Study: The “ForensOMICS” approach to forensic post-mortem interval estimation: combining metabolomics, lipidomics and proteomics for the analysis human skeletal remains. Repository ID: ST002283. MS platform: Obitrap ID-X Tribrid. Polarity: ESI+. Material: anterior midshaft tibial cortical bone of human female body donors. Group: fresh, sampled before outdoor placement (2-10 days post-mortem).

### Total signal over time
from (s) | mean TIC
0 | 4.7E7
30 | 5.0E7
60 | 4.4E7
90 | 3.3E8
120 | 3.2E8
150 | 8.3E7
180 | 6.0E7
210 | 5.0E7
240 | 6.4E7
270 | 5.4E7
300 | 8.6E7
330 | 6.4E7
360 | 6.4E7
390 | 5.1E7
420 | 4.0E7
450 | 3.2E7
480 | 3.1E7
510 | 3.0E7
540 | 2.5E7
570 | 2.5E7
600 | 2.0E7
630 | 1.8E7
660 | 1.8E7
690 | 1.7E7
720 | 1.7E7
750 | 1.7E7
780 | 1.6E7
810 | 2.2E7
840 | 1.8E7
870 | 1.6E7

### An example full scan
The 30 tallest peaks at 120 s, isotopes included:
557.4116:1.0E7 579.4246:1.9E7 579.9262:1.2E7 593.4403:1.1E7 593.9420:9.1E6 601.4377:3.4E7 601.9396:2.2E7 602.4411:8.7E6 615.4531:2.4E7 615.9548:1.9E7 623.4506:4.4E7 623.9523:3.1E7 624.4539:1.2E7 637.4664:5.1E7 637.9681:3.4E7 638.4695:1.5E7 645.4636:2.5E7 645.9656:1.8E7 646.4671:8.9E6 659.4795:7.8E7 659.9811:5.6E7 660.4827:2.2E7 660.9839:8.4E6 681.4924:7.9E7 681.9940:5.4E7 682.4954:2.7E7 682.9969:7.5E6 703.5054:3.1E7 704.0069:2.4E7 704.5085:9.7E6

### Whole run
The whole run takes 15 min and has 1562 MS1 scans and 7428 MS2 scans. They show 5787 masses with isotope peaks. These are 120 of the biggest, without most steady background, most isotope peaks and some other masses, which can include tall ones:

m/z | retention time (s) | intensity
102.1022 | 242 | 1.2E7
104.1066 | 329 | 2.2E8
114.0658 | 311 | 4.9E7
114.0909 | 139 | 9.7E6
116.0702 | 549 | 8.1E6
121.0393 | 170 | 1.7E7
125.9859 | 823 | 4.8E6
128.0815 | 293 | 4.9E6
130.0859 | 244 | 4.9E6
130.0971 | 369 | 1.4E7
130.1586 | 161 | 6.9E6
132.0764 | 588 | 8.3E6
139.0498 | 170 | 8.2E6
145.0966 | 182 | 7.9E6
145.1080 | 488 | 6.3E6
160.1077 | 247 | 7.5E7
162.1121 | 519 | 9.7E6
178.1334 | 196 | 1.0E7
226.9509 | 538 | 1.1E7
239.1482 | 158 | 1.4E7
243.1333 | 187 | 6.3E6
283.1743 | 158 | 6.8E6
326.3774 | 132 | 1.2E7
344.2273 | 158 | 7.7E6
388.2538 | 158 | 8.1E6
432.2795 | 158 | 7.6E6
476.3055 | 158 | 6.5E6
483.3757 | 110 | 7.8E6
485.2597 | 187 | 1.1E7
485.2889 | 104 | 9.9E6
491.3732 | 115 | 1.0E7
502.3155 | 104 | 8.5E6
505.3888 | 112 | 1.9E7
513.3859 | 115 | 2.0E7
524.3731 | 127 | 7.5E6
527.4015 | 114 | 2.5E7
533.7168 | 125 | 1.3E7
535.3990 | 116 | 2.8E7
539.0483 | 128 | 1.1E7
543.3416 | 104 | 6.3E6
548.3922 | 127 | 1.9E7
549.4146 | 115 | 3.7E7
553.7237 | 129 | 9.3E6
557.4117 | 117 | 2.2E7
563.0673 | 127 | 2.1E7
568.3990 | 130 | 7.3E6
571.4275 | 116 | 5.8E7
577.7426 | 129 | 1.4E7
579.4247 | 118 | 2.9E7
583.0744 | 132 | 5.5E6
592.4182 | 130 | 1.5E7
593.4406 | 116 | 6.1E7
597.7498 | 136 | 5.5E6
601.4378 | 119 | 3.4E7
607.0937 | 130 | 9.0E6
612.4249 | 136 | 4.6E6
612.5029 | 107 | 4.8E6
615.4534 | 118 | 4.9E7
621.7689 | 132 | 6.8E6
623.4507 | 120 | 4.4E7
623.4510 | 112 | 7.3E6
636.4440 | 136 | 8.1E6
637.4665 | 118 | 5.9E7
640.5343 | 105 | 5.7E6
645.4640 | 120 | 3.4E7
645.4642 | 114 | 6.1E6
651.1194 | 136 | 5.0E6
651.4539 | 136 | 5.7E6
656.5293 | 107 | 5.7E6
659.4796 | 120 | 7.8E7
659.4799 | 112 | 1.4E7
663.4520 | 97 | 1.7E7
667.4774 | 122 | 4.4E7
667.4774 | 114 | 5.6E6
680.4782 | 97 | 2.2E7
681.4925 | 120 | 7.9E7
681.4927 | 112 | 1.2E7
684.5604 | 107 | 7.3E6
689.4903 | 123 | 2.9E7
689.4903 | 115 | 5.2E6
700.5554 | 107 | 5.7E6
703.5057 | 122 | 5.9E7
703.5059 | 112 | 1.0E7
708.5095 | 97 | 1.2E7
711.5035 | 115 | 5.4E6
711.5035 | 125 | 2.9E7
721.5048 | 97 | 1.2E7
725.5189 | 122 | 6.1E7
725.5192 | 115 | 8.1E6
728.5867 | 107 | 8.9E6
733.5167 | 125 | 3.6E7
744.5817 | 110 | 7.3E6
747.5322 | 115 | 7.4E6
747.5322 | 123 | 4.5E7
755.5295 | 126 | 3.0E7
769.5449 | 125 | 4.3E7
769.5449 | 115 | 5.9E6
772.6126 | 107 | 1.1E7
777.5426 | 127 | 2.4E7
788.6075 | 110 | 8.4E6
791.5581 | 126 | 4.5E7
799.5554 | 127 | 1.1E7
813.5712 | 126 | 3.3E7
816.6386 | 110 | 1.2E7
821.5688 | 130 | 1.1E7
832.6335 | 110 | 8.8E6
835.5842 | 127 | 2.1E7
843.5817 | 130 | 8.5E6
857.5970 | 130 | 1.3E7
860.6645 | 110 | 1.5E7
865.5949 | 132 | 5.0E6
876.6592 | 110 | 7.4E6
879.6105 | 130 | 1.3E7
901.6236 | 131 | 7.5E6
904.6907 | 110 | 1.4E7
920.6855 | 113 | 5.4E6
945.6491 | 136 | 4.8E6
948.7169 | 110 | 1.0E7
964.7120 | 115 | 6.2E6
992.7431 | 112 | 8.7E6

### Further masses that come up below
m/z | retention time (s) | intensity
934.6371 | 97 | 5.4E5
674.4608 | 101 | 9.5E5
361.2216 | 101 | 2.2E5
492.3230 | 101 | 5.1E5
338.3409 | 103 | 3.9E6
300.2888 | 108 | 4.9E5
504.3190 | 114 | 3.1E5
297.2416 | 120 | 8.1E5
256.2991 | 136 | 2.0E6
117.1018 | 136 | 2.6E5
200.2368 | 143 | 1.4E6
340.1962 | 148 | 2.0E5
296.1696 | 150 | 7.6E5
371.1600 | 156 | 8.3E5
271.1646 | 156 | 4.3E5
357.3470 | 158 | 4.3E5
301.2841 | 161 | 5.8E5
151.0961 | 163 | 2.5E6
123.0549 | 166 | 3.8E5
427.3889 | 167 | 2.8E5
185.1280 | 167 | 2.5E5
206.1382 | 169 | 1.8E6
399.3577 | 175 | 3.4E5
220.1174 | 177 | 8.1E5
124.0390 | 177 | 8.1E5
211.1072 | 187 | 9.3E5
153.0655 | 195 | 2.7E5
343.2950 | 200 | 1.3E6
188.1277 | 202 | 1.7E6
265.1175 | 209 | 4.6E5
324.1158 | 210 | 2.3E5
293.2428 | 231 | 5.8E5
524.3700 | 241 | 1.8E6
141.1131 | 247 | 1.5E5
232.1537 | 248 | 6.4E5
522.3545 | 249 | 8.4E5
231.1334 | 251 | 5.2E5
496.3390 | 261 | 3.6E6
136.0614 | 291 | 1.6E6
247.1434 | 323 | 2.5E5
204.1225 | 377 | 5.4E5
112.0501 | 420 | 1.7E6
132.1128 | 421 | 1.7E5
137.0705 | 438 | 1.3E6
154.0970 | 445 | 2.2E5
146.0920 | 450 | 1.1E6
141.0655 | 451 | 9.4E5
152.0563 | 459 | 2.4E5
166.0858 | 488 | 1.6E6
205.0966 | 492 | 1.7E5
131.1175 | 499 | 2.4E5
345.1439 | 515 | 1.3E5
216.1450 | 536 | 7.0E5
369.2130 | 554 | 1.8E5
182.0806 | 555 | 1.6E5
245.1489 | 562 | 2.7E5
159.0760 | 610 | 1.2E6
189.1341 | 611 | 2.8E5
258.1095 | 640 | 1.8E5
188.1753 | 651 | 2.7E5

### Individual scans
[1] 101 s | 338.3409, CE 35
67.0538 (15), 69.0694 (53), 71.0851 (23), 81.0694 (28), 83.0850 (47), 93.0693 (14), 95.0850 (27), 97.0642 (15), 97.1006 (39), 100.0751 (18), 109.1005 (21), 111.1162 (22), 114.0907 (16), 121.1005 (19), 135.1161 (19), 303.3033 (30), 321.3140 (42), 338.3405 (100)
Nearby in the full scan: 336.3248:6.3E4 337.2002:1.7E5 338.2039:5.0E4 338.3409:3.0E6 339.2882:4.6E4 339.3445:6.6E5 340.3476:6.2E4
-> Lipid FA 22:1 amide (C22H43NO, [M+H]+), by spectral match. Belongs to fatty acid amide.
Peaks:
338.3405 C22H44NO+ precursor
321.3140 C22H41O+ loss of NH3
303.3033 C22H39+ loss of H2O + NH3
135.1161 C10H15+
121.1005 C9H13+
114.0907 C6H12NO+
111.1162 C8H15+
109.1005 C8H13+
100.0751 C5H10NO+
97.1006 C7H13+
97.0642 C6H9O+
95.0850 C7H11+
93.0693 C7H9+
83.0850 C6H11+
81.0694 C6H9+
71.0851 C5H11+
69.0694 C5H9+
67.0538 C5H7+

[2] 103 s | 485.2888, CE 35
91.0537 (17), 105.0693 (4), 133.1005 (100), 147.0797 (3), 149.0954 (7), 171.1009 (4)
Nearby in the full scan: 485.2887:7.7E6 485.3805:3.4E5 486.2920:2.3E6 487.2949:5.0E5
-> Level 3: C29H40O6 | [M+H]+ | C(O)(CO)C1OC(c2ccc(CCC)cc2)OC2C(CCC)OC(c3ccc(CCC)cc3)OC12 or isomer. (Benzenoids > Benzene and substituted derivatives).
Peaks:
149.0954 C10H13O+
147.0797 C10H11O+
133.1005 C10H13+
105.0693 C8H9+
91.0537 C7H7+

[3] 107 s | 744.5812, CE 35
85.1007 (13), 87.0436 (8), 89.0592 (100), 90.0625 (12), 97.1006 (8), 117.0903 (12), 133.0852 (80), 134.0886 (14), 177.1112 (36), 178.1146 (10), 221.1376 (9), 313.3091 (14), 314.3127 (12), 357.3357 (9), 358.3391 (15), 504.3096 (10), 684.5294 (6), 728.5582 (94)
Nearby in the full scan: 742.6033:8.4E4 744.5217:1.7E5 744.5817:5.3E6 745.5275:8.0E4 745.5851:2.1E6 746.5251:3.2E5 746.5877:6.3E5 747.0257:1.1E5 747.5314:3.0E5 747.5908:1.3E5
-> Tentatively CCCCCCCCCCCCCCCCOCCOCCOCCOCCOCCOCCOCCOCCOCCOCCOCCO or a related isomer (C38H78O12, [M+NH4]+). Estimated probability 0.52. Likely class: Organooxygen compounds.
Ranked candidates for C38H78O12 [M+NH4]+:
CCCCCCCCCCCCCCCCOCCOCCOCCOCCOCCOCCOCCOCCOCCOCCOCCO (0.30)
not listed (0.70)
Peaks:
357.3357 C22H45O3+
313.3091 C20H41O2+
221.1376 C10H21O5+
177.1112 C8H17O4+
133.0852 C6H13O3+
117.0903 C6H13O2+
97.1006 C7H13+
89.0592 C4H9O2+
87.0436 C4H7O2+
85.1007 C6H13+

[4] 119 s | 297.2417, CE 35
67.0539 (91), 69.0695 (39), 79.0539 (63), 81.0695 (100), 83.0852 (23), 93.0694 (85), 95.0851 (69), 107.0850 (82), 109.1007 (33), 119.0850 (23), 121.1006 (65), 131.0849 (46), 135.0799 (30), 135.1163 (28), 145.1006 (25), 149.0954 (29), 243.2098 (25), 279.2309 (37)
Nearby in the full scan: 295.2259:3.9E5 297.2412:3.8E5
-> Tentatively the lipid FA 18:2;O (C18H32O3, [M+H]+). Estimated probability 0.54.
Peaks:
279.2309 C18H31O2+ loss of H2O
243.2098 C18H27+ loss of 3 H2O
149.0954 C10H13O+
145.1006 C11H13+
135.1163 C10H15+ loss of C8H18O3
135.0799 C9H11O+
131.0849 C10H11+
121.1006 C9H13+ loss of C9H20O3
119.0850 C9H11+
109.1007 C8H13+ loss of C10H20O3
107.0850 C8H11+ loss of C10H22O3
95.0851 C7H11+
93.0694 C7H9+
83.0852 C6H11+
81.0695 C6H9+
79.0539 C6H7+
69.0695 C5H9+
67.0539 C5H7+

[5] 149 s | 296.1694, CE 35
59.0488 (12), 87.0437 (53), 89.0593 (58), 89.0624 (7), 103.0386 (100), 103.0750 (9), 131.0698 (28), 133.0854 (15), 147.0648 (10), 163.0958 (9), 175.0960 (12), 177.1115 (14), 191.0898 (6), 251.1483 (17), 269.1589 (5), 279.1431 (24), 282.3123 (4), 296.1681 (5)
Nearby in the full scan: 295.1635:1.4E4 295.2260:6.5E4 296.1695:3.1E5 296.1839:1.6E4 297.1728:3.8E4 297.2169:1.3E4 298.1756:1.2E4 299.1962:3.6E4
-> Tentatively 1,4,7,10,13,16-hexaoxacyclooctadecan-2-one, O=C1COCCOCCOCCOCCOCCO1 (C12H22O7, [M+NH4]+). Estimated probability 0.65.
Ranked candidates for C12H22O7 [M+NH4]+:
1,4,7,10,13,16-hexaoxacyclooctadecan-2-one, O=C1COCCOCCOCCOCCOCCO1 (0.65)
not listed (0.35)
Peaks:
296.1681 C12H26NO7+ precursor
279.1431 C12H23O7+ loss of NH3
269.1589 C11H25O7+ loss of HCN
251.1483 C11H23O6+ loss of CH3NO
191.0898 C8H15O5+ loss of C4H11NO2
177.1115 C8H17O4+ loss of C4H9NO3
175.0960 C8H15O4+ loss of C4H11NO3
163.0958 C7H15O4+ loss of C5H11NO3
147.0648 C6H11O4+ loss of C6H15NO3
133.0854 C6H13O3+ loss of C6H13NO4
131.0698 C6H11O3+ loss of C6H15NO4
103.0750 C5H11O2+ loss of C7H15NO5
103.0386 C4H7O3+ loss of C8H19NO4
89.0593 C4H9O2+
87.0437 C4H7O2+
59.0488 C3H7O+

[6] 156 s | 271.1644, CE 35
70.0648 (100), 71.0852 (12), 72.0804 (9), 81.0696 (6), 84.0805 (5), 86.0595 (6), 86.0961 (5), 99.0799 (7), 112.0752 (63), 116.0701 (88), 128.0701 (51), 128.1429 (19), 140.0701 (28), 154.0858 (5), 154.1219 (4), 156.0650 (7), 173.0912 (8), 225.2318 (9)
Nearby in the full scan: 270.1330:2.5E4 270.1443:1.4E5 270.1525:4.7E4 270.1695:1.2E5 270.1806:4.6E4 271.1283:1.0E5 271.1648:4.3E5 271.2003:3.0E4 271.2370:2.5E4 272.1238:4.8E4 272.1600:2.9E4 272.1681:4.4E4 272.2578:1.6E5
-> Tentatively 1-[2-(hexanoylamino)acetyl]pyrrolidine-2-carboxylic acid, CCCCCC(=O)NCC(=O)N1CCCC1C(=O)O or a related isomer (C13H22N2O4, [M+H]+). Estimated probability 0.50. Likely class: Carboxylic acids and derivatives.
Peaks:
173.0912 C7H13N2O3+ loss of C6H10O
156.0650 C7H10NO3+ loss of C6H13NO
154.1219 C9H16NO+ loss of C4H7NO3
154.0858 C8H12NO2+ loss of C5H11NO2
140.0701 C7H10NO2+ loss of C6H13NO2
128.1429 C8H18N+ loss of C5H5NO4
128.0701 C6H10NO2+ loss of C7H13NO2
116.0701 C5H10NO2+ loss of C8H13NO2
112.0752 C6H10NO+ loss of C7H13NO3
99.0799 C6H11O+ loss of C7H12N2O3
86.0961 C5H12N+ loss of C8H11NO4
86.0595 C4H8NO+ loss of C9H15NO3
84.0805 C5H10N+ loss of C8H13NO4
81.0696 C6H9+ loss of C7H14N2O4
72.0804 C4H10N+ loss of C9H13NO4
71.0852 C5H11+
70.0648 C4H8N+

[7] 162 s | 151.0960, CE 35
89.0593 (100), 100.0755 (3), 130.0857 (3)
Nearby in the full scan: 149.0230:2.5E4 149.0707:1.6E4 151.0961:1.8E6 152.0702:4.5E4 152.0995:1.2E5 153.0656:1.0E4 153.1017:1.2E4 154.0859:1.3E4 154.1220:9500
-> Likely Triethylene glycol, OCCOCCOCCO (C6H14O4, [M+H]+). Estimated probability 0.81. Likely class: Organooxygen compounds.
Ranked candidates for C6H14O4 [M+H]+:
Triethylene glycol, OCCOCCOCCO (0.81)
not listed (0.19)
Peaks:
89.0593 C4H9O2+ from *CCOCCO

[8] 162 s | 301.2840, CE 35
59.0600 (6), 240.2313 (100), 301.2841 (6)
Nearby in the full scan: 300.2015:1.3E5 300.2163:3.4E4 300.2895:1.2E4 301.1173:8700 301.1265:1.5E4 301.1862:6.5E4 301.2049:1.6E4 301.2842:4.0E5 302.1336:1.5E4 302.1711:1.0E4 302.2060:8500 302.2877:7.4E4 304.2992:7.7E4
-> Likely lauramidopropyl dimethylamine oxide, CCCCCCCCCCCC(=O)NCCC[N+](C)(C)[O-] or a close isomer (C17H36N2O2, [M+H]+). Estimated probability 0.77. Likely class: Fatty Acyls.
Peaks:
301.2841 C17H37N2O2+ precursor
240.2313 C15H30NO+ loss of C2H7NO
59.0600 C2H7N2+

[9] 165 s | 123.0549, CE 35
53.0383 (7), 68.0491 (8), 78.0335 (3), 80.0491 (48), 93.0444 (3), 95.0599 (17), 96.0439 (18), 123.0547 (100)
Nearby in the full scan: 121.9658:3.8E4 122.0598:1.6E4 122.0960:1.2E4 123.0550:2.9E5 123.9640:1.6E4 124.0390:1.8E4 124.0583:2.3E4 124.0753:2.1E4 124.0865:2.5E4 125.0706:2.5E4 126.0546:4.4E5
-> C6H6N2O, seen as [M+H]+. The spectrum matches Nicotinamide, O=C(N)c1cccnc1 (MSI level 2). (Organoheterocyclic compounds > Pyridines and derivatives).
Peaks:
123.0547 C6H7N2O+ precursor
96.0439 C5H6NO+ loss of HCN
80.0491 C5H6N+ loss of HNCO
78.0335 C5H4N+ loss of CH3NO
68.0491 C4H6N+ loss of C2HNO
53.0383 C4H5+ loss of C2H2N2O

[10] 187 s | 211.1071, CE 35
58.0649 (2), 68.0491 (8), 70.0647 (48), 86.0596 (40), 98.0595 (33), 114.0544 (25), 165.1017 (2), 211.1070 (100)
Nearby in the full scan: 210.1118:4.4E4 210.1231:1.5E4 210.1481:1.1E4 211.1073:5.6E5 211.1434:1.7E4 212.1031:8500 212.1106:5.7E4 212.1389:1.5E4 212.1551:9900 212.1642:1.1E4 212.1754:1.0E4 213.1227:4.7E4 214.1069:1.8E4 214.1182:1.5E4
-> Tentatively Cyclic-Pro-hyp, O=C1C2CC(O)CN2C(=O)C2CCCN12 or a related isomer (C10H14N2O3, [M+H]+). Estimated probability 0.60. Likely class: Carboxylic acids and derivatives.
Peaks:
211.1070 C10H15N2O3+ precursor
114.0544 C5H8NO2+ loss of C5H7NO
98.0595 C5H8NO+ loss of C5H7NO2
86.0596 C4H8NO+ loss of C6H7NO2
70.0647 C4H8N+ loss of C6H7NO3
68.0491 C4H6N+ loss of C6H9NO3
58.0649 C3H8N+ loss of C7H7NO3

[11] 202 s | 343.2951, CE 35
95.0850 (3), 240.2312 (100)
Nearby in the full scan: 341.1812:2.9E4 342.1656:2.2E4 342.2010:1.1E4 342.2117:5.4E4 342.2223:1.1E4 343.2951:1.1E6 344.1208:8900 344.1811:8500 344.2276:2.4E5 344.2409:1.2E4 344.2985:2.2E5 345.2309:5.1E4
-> Putatively Lauramidopropyl betaine (C19H39N2O3, [M]+): CCCCCCCCCCCC(=O)NCCC[N+](C)(C)CC(=O)O Branching and double-bond position are not determined by this spectrum. Class: Organic acids and derivatives / Carboxylic acids and derivatives.
Peaks:
240.2312 C15H30NO+ loss of C4H9NO2
95.0850 C7H11+

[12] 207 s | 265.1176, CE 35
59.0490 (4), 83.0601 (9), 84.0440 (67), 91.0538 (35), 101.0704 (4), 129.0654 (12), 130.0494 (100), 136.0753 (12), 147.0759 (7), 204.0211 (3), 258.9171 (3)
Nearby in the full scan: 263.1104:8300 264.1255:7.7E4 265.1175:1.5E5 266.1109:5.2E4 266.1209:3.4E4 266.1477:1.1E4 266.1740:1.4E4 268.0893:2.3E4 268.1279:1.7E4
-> Level 2: Phenylacetylglutamine | C13H16N2O4 | [M+H]+ | c1ccccc1CC(O)=NC(CCC(=N)O)C(=O)O No standard was run, so an isomer is possible. Class: Organic acids and derivatives / Carboxylic acids and derivatives.
Peaks:
147.0759 C5H11N2O3+ loss of C8H6O
136.0753 C8H10NO+ from *N=C(O)Cc1ccccc1
130.0494 C5H8NO3+ from *C(CCC(=N)O)C(=O)O
129.0654 C5H9N2O2+ loss of C8H8O2
91.0538 C7H7+ benzyl/tropylium
84.0440 C4H6NO+ loss of C9H11NO3
83.0601 C4H7N2+ loss of C9H10O4

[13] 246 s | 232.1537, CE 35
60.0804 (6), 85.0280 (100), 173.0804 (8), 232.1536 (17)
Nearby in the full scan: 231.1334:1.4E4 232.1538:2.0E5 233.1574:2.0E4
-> [M+H]+ of CAR 4:0, C11H21NO4 (rule-based lipid annotation). Branching and the place of the chain on the backbone are not determined.
Peaks:
232.1536 C11H22NO4+ precursor
173.0804 C8H13O4+ loss of C3H9N
85.0280 C4H5O2+ loss of C7H17NO2
60.0804 C3H10N+ loss of C8H12O4

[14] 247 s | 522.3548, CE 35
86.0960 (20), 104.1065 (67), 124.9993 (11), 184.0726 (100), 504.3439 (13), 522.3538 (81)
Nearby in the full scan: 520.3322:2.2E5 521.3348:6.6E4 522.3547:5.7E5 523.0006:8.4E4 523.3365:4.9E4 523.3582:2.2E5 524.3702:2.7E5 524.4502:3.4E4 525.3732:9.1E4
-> [M+H]+ of LPC 18:1, C26H52NO7P (rule-based lipid annotation). Double-bond position and branching are not determined.
Peaks:
522.3538 C26H53NO7P+ precursor
504.3439 C26H51NO6P+ loss of H2O
184.0726 C5H15NO4P+
124.9993 C2H6O4P+
104.1065 C5H14NO+
86.0960 C5H12N+

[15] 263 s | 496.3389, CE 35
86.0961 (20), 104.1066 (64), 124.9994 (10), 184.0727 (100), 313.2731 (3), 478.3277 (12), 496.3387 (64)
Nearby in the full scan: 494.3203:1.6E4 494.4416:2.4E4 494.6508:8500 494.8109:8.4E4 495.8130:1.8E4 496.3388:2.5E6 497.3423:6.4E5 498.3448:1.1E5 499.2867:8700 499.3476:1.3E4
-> Lipid: LPC 16:0 (C24H50NO7P, [M+H]+).
Peaks:
496.3387 C24H51NO7P+ precursor
478.3277 C24H49NO6P+ loss of H2O
184.0727 C5H15NO4P+
124.9994 C2H6O4P+
104.1066 C5H14NO+
86.0961 C5H12N+

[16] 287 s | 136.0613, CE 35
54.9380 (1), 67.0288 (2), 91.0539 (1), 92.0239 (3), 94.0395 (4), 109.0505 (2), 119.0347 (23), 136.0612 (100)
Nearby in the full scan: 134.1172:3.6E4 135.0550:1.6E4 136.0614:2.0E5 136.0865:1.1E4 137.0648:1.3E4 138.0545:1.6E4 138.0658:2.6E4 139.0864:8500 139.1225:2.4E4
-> C5H5N5, seen as [M+H]+. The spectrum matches Adenine, Nc1ncnc2[nH]cnc12 (MSI level 2). Class: Organoheterocyclic compounds > Imidazopyrimidines.
Peaks:
136.0612 C5H6N5+ precursor
119.0347 C5H3N4+ loss of NH3
109.0505 C4H5N4+ loss of HCN
94.0395 C4H4N3+ loss of CH2N2
92.0239 C4H2N3+ loss of CH4N2
67.0288 C3H3N2+ loss of C2H3N3

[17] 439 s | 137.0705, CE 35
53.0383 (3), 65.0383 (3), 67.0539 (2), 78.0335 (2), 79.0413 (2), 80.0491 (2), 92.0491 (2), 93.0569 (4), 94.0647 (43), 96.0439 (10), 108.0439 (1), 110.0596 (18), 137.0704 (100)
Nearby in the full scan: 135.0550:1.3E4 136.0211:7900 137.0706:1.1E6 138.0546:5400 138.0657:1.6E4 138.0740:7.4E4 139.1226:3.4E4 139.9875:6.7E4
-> Putatively 1-Methylnicotinamide (C7H9N2O, [M]+): C[n+]1cccc(C(N)=O)c1. Compound class: Organoheterocyclic compounds / Pyridines and derivatives.
Peaks:
137.0704 C7H9N2O+ precursor
110.0596 C6H8NO+ loss of HCN
108.0439 C6H6NO+ loss of CH3N
96.0439 C5H6NO+ loss of C2H3N
94.0647 C6H8N+ loss of HNCO
92.0491 C6H6N+ loss of CH3NO
80.0491 C5H6N+ loss of C2H3NO
78.0335 C5H4N+ loss of C2H5NO
67.0539 C5H7+ loss of C2H2N2O
65.0383 C5H5+ loss of C2H4N2O
53.0383 C4H5+ loss of C3H4N2O

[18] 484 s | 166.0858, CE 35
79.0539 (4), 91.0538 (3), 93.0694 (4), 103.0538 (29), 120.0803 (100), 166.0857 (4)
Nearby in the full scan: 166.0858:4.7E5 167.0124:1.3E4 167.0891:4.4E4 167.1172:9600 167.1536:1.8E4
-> Putatively Phenylalanine (C9H11NO2, [M+H]+): OC(=O)C(N)Cc1ccccc1. Belongs to Organic acids and derivatives / Carboxylic acids and derivatives.
Peaks:
166.0857 C9H12NO2+ precursor
120.0803 C8H10N+ phenylalanine immonium
103.0538 C8H7+ loss of CH5NO2
93.0694 C7H9+ from *Cc1ccccc1
91.0538 C7H7+ benzyl/tropylium
79.0539 C6H7+ from *c1ccccc1

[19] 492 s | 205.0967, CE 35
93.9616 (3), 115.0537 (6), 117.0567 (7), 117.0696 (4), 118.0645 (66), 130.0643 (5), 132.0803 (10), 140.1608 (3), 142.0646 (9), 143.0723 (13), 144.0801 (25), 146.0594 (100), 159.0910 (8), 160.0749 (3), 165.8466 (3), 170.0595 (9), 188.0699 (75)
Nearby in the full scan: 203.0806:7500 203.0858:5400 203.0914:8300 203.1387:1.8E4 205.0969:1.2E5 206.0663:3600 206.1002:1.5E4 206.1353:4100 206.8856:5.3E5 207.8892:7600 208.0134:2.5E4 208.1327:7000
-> Putatively Tryptophan (C11H12N2O2, [M+H]+): NC(Cc1c[nH]c2ccccc12)C(=O)O A positional isomer or stereoisomer could give the same spectrum. (Organoheterocyclic compounds / Indoles and derivatives).
Peaks:
188.0699 C11H10NO2+ loss of NH3
170.0595 C11H8NO+ loss of H2O + NH3
160.0749 C10H10NO+ loss of CH3NO
159.0910 C10H11N2+ tryptophan immonium
146.0594 C9H8NO+ loss of C2H5NO
144.0801 C10H10N+ loss of CH3NO2
143.0723 C10H9N+•
142.0646 C10H8N+ loss of CH5NO2
132.0803 C9H10N+ from *Cc1c[nH]c2ccccc12
130.0643 C9H8N+ indolylmethyl (quinolinium)
118.0645 C8H8N+ from *c1c[nH]c2ccccc12
117.0696 C9H9+ loss of C2H4N2O2
115.0537 C9H7+ loss of C2H6N2O2

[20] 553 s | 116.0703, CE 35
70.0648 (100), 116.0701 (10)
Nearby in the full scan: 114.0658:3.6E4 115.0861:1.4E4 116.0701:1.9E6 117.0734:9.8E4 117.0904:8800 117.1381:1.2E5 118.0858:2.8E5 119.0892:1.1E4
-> Likely Proline, O=C(O)C1CCCN1 (C5H9NO2, [M+H]+). This scan alone may not settle the call. Estimated probability 0.76.
Ranked candidates for C5H9NO2 [M+H]+:
Proline, O=C(O)C1CCCN1 (0.76)
not listed (0.24)
Peaks:
116.0701 C5H10NO2+ precursor
70.0648 C4H8N+ pyrrolinium (proline/pyrrolidine immonium)

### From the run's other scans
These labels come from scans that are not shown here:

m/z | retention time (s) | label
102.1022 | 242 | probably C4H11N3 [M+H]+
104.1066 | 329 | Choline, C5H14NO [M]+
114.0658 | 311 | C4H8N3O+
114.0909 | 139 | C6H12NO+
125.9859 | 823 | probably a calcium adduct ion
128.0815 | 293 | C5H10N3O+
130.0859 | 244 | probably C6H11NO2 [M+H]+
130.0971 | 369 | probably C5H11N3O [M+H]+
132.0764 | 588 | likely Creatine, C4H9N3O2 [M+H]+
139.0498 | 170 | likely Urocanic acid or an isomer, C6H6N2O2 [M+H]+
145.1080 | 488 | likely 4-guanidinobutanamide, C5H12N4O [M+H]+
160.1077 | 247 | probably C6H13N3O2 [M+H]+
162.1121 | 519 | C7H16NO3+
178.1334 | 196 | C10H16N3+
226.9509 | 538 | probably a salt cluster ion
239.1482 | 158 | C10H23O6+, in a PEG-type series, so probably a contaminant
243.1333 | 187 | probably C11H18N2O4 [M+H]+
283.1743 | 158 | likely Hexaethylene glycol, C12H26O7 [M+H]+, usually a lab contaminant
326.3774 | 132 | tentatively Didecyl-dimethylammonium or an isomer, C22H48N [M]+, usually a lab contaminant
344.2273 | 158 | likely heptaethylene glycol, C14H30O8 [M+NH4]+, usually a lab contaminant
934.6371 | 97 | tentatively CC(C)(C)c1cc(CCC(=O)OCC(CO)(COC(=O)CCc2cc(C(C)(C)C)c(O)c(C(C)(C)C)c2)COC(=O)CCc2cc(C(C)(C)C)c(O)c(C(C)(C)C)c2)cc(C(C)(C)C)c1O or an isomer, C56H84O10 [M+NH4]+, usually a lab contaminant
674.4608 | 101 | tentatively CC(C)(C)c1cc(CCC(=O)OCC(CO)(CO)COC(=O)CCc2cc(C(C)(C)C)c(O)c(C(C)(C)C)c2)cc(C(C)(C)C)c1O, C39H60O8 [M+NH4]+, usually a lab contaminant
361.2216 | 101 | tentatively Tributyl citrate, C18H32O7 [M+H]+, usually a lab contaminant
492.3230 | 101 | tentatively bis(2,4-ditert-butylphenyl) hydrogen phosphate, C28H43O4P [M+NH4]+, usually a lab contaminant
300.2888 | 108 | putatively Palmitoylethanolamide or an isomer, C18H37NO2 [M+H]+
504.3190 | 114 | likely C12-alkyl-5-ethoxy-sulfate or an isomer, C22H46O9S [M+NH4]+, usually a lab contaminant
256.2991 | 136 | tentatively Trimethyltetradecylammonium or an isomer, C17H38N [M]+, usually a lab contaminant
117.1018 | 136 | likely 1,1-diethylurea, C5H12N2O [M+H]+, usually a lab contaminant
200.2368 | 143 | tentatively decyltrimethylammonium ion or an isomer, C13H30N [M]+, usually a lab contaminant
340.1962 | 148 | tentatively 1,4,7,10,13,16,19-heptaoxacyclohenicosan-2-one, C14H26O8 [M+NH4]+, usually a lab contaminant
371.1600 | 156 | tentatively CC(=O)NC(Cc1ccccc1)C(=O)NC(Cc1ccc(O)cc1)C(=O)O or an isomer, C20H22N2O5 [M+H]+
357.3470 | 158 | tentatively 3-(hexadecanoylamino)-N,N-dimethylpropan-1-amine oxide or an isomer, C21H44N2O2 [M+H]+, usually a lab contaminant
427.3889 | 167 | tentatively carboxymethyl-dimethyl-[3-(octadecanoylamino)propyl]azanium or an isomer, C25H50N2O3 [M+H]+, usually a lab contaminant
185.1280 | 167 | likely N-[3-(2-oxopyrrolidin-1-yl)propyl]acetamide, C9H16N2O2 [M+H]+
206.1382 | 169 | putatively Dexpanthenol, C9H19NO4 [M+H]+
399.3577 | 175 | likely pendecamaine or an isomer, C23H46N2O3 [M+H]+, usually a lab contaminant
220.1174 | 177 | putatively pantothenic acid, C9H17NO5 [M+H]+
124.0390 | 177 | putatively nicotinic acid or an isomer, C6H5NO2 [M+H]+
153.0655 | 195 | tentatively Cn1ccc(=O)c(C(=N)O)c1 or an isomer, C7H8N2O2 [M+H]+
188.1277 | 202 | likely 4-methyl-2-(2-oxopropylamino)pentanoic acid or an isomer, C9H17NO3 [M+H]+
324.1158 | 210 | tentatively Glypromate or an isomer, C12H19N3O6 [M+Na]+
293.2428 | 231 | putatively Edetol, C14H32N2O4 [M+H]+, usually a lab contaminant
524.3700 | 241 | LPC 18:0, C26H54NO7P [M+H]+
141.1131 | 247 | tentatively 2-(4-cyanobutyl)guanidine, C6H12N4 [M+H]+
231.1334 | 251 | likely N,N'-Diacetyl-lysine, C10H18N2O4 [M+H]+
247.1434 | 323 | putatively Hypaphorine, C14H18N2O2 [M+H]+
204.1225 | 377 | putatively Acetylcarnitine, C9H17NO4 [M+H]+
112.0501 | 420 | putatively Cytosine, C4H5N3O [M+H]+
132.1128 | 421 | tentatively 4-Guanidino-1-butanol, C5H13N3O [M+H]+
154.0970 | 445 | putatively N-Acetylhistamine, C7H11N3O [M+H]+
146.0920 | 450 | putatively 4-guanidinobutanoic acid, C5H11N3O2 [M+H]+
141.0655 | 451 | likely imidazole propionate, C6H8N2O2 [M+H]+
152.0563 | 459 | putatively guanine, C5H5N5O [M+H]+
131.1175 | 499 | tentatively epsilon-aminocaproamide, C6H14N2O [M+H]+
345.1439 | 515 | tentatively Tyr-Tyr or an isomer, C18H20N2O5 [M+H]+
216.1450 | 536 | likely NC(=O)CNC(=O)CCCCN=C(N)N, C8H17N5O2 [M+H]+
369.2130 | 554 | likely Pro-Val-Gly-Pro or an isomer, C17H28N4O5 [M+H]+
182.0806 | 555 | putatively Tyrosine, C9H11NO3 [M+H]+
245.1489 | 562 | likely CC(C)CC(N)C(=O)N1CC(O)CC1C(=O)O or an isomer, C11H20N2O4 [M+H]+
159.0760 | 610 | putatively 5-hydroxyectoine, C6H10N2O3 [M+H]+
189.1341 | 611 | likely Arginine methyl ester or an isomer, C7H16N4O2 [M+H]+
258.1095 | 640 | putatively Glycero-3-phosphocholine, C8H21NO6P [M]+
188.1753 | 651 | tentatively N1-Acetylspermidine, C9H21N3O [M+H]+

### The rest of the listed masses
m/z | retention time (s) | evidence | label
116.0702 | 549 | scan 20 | likely Proline, C5H9NO2 [M+H]+
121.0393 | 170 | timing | probably [M+H-H2O]+ of the molecule that gives 139.0498 (likely Urocanic acid or an isomer)
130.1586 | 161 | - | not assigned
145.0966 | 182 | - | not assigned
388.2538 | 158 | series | probably a PEG-type polymer or detergent, in a series 44.026 Da apart in neutral mass
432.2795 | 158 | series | probably a PEG-type polymer or detergent, in a series 44.026 Da apart in neutral mass
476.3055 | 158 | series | probably a PEG-type polymer or detergent, in a series 44.026 Da apart in neutral mass
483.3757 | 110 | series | probably a PEG-type polymer or detergent, in a series 44.026 Da apart in neutral mass
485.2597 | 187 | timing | probably [2M+H]+ of the molecule that gives 243.1333 (C11H18N2O4)
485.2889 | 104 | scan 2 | tentatively CCCc1ccc(C2OC(C(O)CO)C3OC(c4ccc(CCC)cc4)OC(CCC)C3O2)cc1 or an isomer, C29H40O6 [M+H]+
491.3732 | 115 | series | probably a PEG-type polymer or detergent, in a series 44.026 Da apart in neutral mass
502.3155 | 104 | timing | probably [M+NH4]+ of the molecule that gives 485.2889 (C29H40O6)
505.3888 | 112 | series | probably a PEG-type polymer or detergent, in a series 44.026 Da apart in neutral mass
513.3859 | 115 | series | probably a PEG-type polymer or detergent, in a series 44.026 Da apart in neutral mass
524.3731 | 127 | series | probably a PEG-type polymer or detergent, in a series 44.026 Da apart in neutral mass
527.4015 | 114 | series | probably a PEG-type polymer or detergent, in a series 44.026 Da apart in neutral mass
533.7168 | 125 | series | probably a PEG-type polymer or detergent, in a series 44.026 Da apart in neutral mass
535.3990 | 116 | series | probably a PEG-type polymer or detergent, in a series 44.026 Da apart in neutral mass
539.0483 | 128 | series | probably a PEG-type polymer or detergent, in a series 44.026 Da apart in neutral mass
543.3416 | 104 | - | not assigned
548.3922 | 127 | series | probably a PEG-type polymer or detergent, in a series 44.026 Da apart in neutral mass
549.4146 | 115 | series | probably a PEG-type polymer or detergent, in a series 44.026 Da apart in neutral mass
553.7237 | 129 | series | probably a PEG-type polymer or detergent, in a series 44.026 Da apart in neutral mass
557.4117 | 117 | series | probably a PEG-type polymer or detergent, in a series 44.026 Da apart in neutral mass
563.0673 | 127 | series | probably a PEG-type polymer or detergent, in a series 44.026 Da apart in neutral mass
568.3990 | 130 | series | probably a PEG-type polymer or detergent, in a series 44.026 Da apart in neutral mass
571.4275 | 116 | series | probably a PEG-type polymer or detergent, in a series 44.026 Da apart in neutral mass
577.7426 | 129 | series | probably a PEG-type polymer or detergent, in a series 44.026 Da apart in neutral mass
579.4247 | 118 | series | probably a PEG-type polymer or detergent, in a series 44.026 Da apart in neutral mass
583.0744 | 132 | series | probably a PEG-type polymer or detergent, in a series 44.026 Da apart in neutral mass
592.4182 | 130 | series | probably a PEG-type polymer or detergent, in a series 44.026 Da apart in neutral mass
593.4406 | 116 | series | probably a PEG-type polymer or detergent, in a series 44.026 Da apart in neutral mass
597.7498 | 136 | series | probably a PEG-type polymer or detergent, in a series 44.026 Da apart in neutral mass
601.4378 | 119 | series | probably a PEG-type polymer or detergent, in a series 44.026 Da apart in neutral mass
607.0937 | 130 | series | probably a PEG-type polymer or detergent, in a series 44.026 Da apart in neutral mass
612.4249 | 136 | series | probably a PEG-type polymer or detergent, in a series 44.026 Da apart in neutral mass
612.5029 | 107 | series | probably a PEG-type polymer or detergent, in a series 44.026 Da apart in neutral mass
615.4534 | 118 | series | probably a PEG-type polymer or detergent, in a series 44.026 Da apart in neutral mass
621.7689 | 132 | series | probably a PEG-type polymer or detergent, in a series 44.026 Da apart in neutral mass
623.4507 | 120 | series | probably a PEG-type polymer or detergent, in a series 44.026 Da apart in neutral mass
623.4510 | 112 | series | probably a PEG-type polymer or detergent, in a series 44.026 Da apart in neutral mass
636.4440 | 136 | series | probably a PEG-type polymer or detergent, in a series 44.026 Da apart in neutral mass
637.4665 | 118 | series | probably a PEG-type polymer or detergent, in a series 44.026 Da apart in neutral mass
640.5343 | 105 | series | probably a PEG-type polymer or detergent, in a series 44.026 Da apart in neutral mass
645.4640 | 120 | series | probably a PEG-type polymer or detergent, in a series 44.026 Da apart in neutral mass
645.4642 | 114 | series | probably a PEG-type polymer or detergent, in a series 44.026 Da apart in neutral mass
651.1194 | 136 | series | probably a PEG-type polymer or detergent, in a series 44.026 Da apart in neutral mass
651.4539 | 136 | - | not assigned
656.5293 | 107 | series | probably a PEG-type polymer or detergent, in a series 44.026 Da apart in neutral mass
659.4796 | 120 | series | probably a PEG-type polymer or detergent, in a series 44.026 Da apart in neutral mass
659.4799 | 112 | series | probably a PEG-type polymer or detergent, in a series 44.026 Da apart in neutral mass
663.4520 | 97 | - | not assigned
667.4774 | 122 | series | probably a PEG-type polymer or detergent, in a series 44.026 Da apart in neutral mass
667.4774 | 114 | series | probably a PEG-type polymer or detergent, in a series 44.026 Da apart in neutral mass
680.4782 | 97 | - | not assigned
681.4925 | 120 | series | probably a PEG-type polymer or detergent, in a series 44.026 Da apart in neutral mass
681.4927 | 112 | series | probably a PEG-type polymer or detergent, in a series 44.026 Da apart in neutral mass
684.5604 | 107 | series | probably a PEG-type polymer or detergent, in a series 44.026 Da apart in neutral mass
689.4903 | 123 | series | probably a PEG-type polymer or detergent, in a series 44.026 Da apart in neutral mass
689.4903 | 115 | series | probably a PEG-type polymer or detergent, in a series 44.026 Da apart in neutral mass
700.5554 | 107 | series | probably a PEG-type polymer or detergent, in a series 44.026 Da apart in neutral mass
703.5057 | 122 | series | probably a PEG-type polymer or detergent, in a series 44.026 Da apart in neutral mass
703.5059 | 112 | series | probably a PEG-type polymer or detergent, in a series 44.026 Da apart in neutral mass
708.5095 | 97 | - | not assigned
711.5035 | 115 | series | probably a PEG-type polymer or detergent, in a series 44.026 Da apart in neutral mass
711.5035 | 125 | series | probably a PEG-type polymer or detergent, in a series 44.026 Da apart in neutral mass
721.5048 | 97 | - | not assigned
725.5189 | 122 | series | probably a PEG-type polymer or detergent, in a series 44.026 Da apart in neutral mass
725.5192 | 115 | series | probably a PEG-type polymer or detergent, in a series 44.026 Da apart in neutral mass
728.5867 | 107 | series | probably a PEG-type polymer or detergent, in a series 44.026 Da apart in neutral mass
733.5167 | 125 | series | probably a PEG-type polymer or detergent, in a series 44.026 Da apart in neutral mass
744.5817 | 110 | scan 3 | tentatively CCCCCCCCCCCCCCCCOCCOCCOCCOCCOCCOCCOCCOCCOCCOCCOCCO or an isomer, C38H78O12 [M+NH4]+, usually a lab contaminant
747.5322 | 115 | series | probably a PEG-type polymer or detergent, in a series 44.026 Da apart in neutral mass
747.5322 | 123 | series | probably a PEG-type polymer or detergent, in a series 44.026 Da apart in neutral mass
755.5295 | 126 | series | probably a PEG-type polymer or detergent, in a series 44.026 Da apart in neutral mass
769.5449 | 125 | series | probably a PEG-type polymer or detergent, in a series 44.026 Da apart in neutral mass
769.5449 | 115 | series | probably a PEG-type polymer or detergent, in a series 44.026 Da apart in neutral mass
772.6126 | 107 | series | probably a PEG-type polymer or detergent, in a series 44.026 Da apart in neutral mass
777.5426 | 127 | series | probably a PEG-type polymer or detergent, in a series 44.026 Da apart in neutral mass
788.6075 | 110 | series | probably a PEG-type polymer or detergent, in a series 44.026 Da apart in neutral mass
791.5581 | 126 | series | probably a PEG-type polymer or detergent, in a series 44.026 Da apart in neutral mass
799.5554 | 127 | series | probably a PEG-type polymer or detergent, in a series 44.026 Da apart in neutral mass
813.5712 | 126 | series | probably a PEG-type polymer or detergent, in a series 44.026 Da apart in neutral mass
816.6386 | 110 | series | probably a PEG-type polymer or detergent, in a series 44.026 Da apart in neutral mass
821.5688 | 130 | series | probably a PEG-type polymer or detergent, in a series 44.026 Da apart in neutral mass
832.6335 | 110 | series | probably a PEG-type polymer or detergent, in a series 44.026 Da apart in neutral mass
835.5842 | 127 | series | probably a PEG-type polymer or detergent, in a series 44.026 Da apart in neutral mass
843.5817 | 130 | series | probably a PEG-type polymer or detergent, in a series 44.026 Da apart in neutral mass
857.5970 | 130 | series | probably a PEG-type polymer or detergent, in a series 44.026 Da apart in neutral mass
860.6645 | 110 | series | probably a PEG-type polymer or detergent, in a series 44.026 Da apart in neutral mass
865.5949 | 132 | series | probably a PEG-type polymer or detergent, in a series 44.026 Da apart in neutral mass
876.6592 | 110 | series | probably a PEG-type polymer or detergent, in a series 44.026 Da apart in neutral mass
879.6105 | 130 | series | probably a PEG-type polymer or detergent, in a series 44.026 Da apart in neutral mass
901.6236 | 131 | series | probably a PEG-type polymer or detergent, in a series 44.026 Da apart in neutral mass
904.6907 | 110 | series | probably a PEG-type polymer or detergent, in a series 44.026 Da apart in neutral mass
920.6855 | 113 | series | probably a PEG-type polymer or detergent, in a series 44.026 Da apart in neutral mass
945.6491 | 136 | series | probably a PEG-type polymer or detergent, in a series 44.026 Da apart in neutral mass
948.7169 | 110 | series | probably a PEG-type polymer or detergent, in a series 44.026 Da apart in neutral mass
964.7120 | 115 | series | probably a PEG-type polymer or detergent, in a series 44.026 Da apart in neutral mass
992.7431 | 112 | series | probably a PEG-type polymer or detergent, in a series 44.026 Da apart in neutral mass
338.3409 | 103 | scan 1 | putatively FA 22:1 amide, C22H43NO [M+H]+, usually a lab contaminant
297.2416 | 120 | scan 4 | tentatively FA 18:2;O, C18H32O3 [M+H]+
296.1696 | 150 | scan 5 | tentatively 1,4,7,10,13,16-hexaoxacyclooctadecan-2-one, C12H22O7 [M+NH4]+, usually a lab contaminant
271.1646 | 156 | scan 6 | tentatively 1-[2-(hexanoylamino)acetyl]pyrrolidine-2-carboxylic acid or an isomer, C13H22N2O4 [M+H]+
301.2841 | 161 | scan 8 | likely lauramidopropyl dimethylamine oxide or an isomer, C17H36N2O2 [M+H]+, usually a lab contaminant
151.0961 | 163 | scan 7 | likely Triethylene glycol, C6H14O4 [M+H]+, usually a lab contaminant
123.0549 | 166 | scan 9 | putatively Nicotinamide, C6H6N2O [M+H]+
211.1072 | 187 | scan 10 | tentatively Cyclic-Pro-hyp or an isomer, C10H14N2O3 [M+H]+
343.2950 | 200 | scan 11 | putatively Lauramidopropyl betaine or an isomer, C19H39N2O3 [M]+, usually a lab contaminant
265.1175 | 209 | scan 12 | putatively Phenylacetylglutamine, C13H16N2O4 [M+H]+
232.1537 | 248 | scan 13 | CAR 4:0, C11H21NO4 [M+H]+
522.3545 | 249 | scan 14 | LPC 18:1, C26H52NO7P [M+H]+
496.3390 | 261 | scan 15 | LPC 16:0, C24H50NO7P [M+H]+
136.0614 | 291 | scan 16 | putatively Adenine, C5H5N5 [M+H]+
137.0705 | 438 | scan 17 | putatively 1-Methylnicotinamide, C7H9N2O [M]+
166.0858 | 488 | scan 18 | putatively Phenylalanine, C9H11NO2 [M+H]+
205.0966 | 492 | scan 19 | putatively Tryptophan, C11H12N2O2 [M+H]+

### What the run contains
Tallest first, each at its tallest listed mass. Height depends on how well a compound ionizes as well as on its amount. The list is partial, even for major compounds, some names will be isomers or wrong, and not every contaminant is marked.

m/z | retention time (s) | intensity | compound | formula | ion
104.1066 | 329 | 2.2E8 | Choline | C5H14NO | [M]+
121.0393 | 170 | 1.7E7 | likely Urocanic acid or an isomer | C6H6N2O2 | probably [M+H-H2O]+
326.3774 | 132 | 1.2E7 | tentatively Didecyl-dimethylammonium or an isomer, usually a lab contaminant | C22H48N | [M]+
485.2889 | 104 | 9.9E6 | tentatively CCCc1ccc(C2OC(C(O)CO)C3OC(c4ccc(CCC)cc4)OC(CCC)C3O2)cc1 or an isomer | C29H40O6 | [M+H]+
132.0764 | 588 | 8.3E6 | likely Creatine | C4H9N3O2 | [M+H]+
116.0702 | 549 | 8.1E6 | likely Proline | C5H9NO2 | [M+H]+
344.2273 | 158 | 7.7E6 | likely heptaethylene glycol, usually a lab contaminant | C14H30O8 | [M+NH4]+
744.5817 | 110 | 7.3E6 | tentatively CCCCCCCCCCCCCCCCOCCOCCOCCOCCOCCOCCOCCOCCOCCOCCOCCO or an isomer, usually a lab contaminant | C38H78O12 | [M+NH4]+
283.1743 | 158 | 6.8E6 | likely Hexaethylene glycol, usually a lab contaminant | C12H26O7 | [M+H]+
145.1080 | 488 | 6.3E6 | likely 4-guanidinobutanamide | C5H12N4O | [M+H]+
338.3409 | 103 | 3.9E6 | putatively FA 22:1 amide, usually a lab contaminant | C22H43NO | [M+H]+
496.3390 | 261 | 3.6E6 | LPC 16:0 | C24H50NO7P | [M+H]+
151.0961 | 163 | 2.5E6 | likely Triethylene glycol, usually a lab contaminant | C6H14O4 | [M+H]+
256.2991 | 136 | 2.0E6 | tentatively Trimethyltetradecylammonium or an isomer, usually a lab contaminant | C17H38N | [M]+
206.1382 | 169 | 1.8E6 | putatively Dexpanthenol | C9H19NO4 | [M+H]+
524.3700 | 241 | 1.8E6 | LPC 18:0 | C26H54NO7P | [M+H]+
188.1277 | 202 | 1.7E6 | likely 4-methyl-2-(2-oxopropylamino)pentanoic acid or an isomer | C9H17NO3 | [M+H]+
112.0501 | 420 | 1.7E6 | putatively Cytosine | C4H5N3O | [M+H]+
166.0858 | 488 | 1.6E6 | putatively Phenylalanine | C9H11NO2 | [M+H]+
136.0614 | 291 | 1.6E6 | putatively Adenine | C5H5N5 | [M+H]+
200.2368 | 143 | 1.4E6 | tentatively decyltrimethylammonium ion or an isomer, usually a lab contaminant | C13H30N | [M]+
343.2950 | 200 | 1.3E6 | putatively Lauramidopropyl betaine or an isomer, usually a lab contaminant | C19H39N2O3 | [M]+
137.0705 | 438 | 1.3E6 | putatively 1-Methylnicotinamide | C7H9N2O | [M]+
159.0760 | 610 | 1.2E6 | putatively 5-hydroxyectoine | C6H10N2O3 | [M+H]+
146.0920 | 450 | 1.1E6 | putatively 4-guanidinobutanoic acid | C5H11N3O2 | [M+H]+
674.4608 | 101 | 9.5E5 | tentatively CC(C)(C)c1cc(CCC(=O)OCC(CO)(CO)COC(=O)CCc2cc(C(C)(C)C)c(O)c(C(C)(C)C)c2)cc(C(C)(C)C)c1O, usually a lab contaminant | C39H60O8 | [M+NH4]+
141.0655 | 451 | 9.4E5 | likely imidazole propionate | C6H8N2O2 | [M+H]+
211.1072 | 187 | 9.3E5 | tentatively Cyclic-Pro-hyp or an isomer | C10H14N2O3 | [M+H]+
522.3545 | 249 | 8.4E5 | LPC 18:1 | C26H52NO7P | [M+H]+
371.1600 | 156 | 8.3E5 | tentatively CC(=O)NC(Cc1ccccc1)C(=O)NC(Cc1ccc(O)cc1)C(=O)O or an isomer | C20H22N2O5 | [M+H]+
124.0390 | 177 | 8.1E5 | putatively nicotinic acid or an isomer | C6H5NO2 | [M+H]+
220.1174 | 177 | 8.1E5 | putatively pantothenic acid | C9H17NO5 | [M+H]+
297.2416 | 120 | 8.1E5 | tentatively FA 18:2;O | C18H32O3 | [M+H]+
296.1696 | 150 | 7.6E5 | tentatively 1,4,7,10,13,16-hexaoxacyclooctadecan-2-one, usually a lab contaminant | C12H22O7 | [M+NH4]+
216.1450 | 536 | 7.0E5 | likely NC(=O)CNC(=O)CCCCN=C(N)N | C8H17N5O2 | [M+H]+
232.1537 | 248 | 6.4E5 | CAR 4:0 | C11H21NO4 | [M+H]+
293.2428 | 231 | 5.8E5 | putatively Edetol, usually a lab contaminant | C14H32N2O4 | [M+H]+
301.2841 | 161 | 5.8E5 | likely lauramidopropyl dimethylamine oxide or an isomer, usually a lab contaminant | C17H36N2O2 | [M+H]+
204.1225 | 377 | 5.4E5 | putatively Acetylcarnitine | C9H17NO4 | [M+H]+
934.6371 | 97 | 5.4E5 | tentatively CC(C)(C)c1cc(CCC(=O)OCC(CO)(COC(=O)CCc2cc(C(C)(C)C)c(O)c(C(C)(C)C)c2)COC(=O)CCc2cc(C(C)(C)C)c(O)c(C(C)(C)C)c2)cc(C(C)(C)C)c1O or an isomer, usually a lab contaminant | C56H84O10 | [M+NH4]+
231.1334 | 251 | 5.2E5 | likely N,N'-Diacetyl-lysine | C10H18N2O4 | [M+H]+
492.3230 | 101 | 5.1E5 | tentatively bis(2,4-ditert-butylphenyl) hydrogen phosphate, usually a lab contaminant | C28H43O4P | [M+NH4]+
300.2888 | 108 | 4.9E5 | putatively Palmitoylethanolamide or an isomer | C18H37NO2 | [M+H]+
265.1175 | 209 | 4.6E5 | putatively Phenylacetylglutamine | C13H16N2O4 | [M+H]+
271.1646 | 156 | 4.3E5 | tentatively 1-[2-(hexanoylamino)acetyl]pyrrolidine-2-carboxylic acid or an isomer | C13H22N2O4 | [M+H]+
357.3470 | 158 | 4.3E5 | tentatively 3-(hexadecanoylamino)-N,N-dimethylpropan-1-amine oxide or an isomer, usually a lab contaminant | C21H44N2O2 | [M+H]+
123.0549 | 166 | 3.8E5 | putatively Nicotinamide | C6H6N2O | [M+H]+
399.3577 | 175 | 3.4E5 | likely pendecamaine or an isomer, usually a lab contaminant | C23H46N2O3 | [M+H]+
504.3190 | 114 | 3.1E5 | likely C12-alkyl-5-ethoxy-sulfate or an isomer, usually a lab contaminant | C22H46O9S | [M+NH4]+
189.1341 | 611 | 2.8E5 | likely Arginine methyl ester or an isomer | C7H16N4O2 | [M+H]+
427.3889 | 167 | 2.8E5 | tentatively carboxymethyl-dimethyl-[3-(octadecanoylamino)propyl]azanium or an isomer, usually a lab contaminant | C25H50N2O3 | [M+H]+
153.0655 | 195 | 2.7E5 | tentatively Cn1ccc(=O)c(C(=N)O)c1 or an isomer | C7H8N2O2 | [M+H]+
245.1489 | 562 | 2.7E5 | likely CC(C)CC(N)C(=O)N1CC(O)CC1C(=O)O or an isomer | C11H20N2O4 | [M+H]+
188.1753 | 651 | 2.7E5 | tentatively N1-Acetylspermidine | C9H21N3O | [M+H]+
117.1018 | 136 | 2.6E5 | likely 1,1-diethylurea, usually a lab contaminant | C5H12N2O | [M+H]+
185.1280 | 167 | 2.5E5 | likely N-[3-(2-oxopyrrolidin-1-yl)propyl]acetamide | C9H16N2O2 | [M+H]+
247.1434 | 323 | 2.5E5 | putatively Hypaphorine | C14H18N2O2 | [M+H]+
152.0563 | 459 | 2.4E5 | putatively guanine | C5H5N5O | [M+H]+
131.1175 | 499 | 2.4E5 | tentatively epsilon-aminocaproamide | C6H14N2O | [M+H]+
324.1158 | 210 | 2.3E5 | tentatively Glypromate or an isomer | C12H19N3O6 | [M+Na]+
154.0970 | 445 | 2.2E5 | putatively N-Acetylhistamine | C7H11N3O | [M+H]+
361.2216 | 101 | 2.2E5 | tentatively Tributyl citrate, usually a lab contaminant | C18H32O7 | [M+H]+
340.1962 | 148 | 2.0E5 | tentatively 1,4,7,10,13,16,19-heptaoxacyclohenicosan-2-one, usually a lab contaminant | C14H26O8 | [M+NH4]+
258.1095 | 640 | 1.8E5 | putatively Glycero-3-phosphocholine | C8H21NO6P | [M]+
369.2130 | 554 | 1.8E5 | likely Pro-Val-Gly-Pro or an isomer | C17H28N4O5 | [M+H]+
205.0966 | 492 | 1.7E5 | putatively Tryptophan | C11H12N2O2 | [M+H]+
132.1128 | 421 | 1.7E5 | tentatively 4-Guanidino-1-butanol | C5H13N3O | [M+H]+
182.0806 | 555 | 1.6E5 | putatively Tyrosine | C9H11NO3 | [M+H]+
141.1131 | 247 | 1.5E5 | tentatively 2-(4-cyanobutyl)guanidine | C6H12N4 | [M+H]+
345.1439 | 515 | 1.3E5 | tentatively Tyr-Tyr or an isomer | C18H20N2O5 | [M+H]+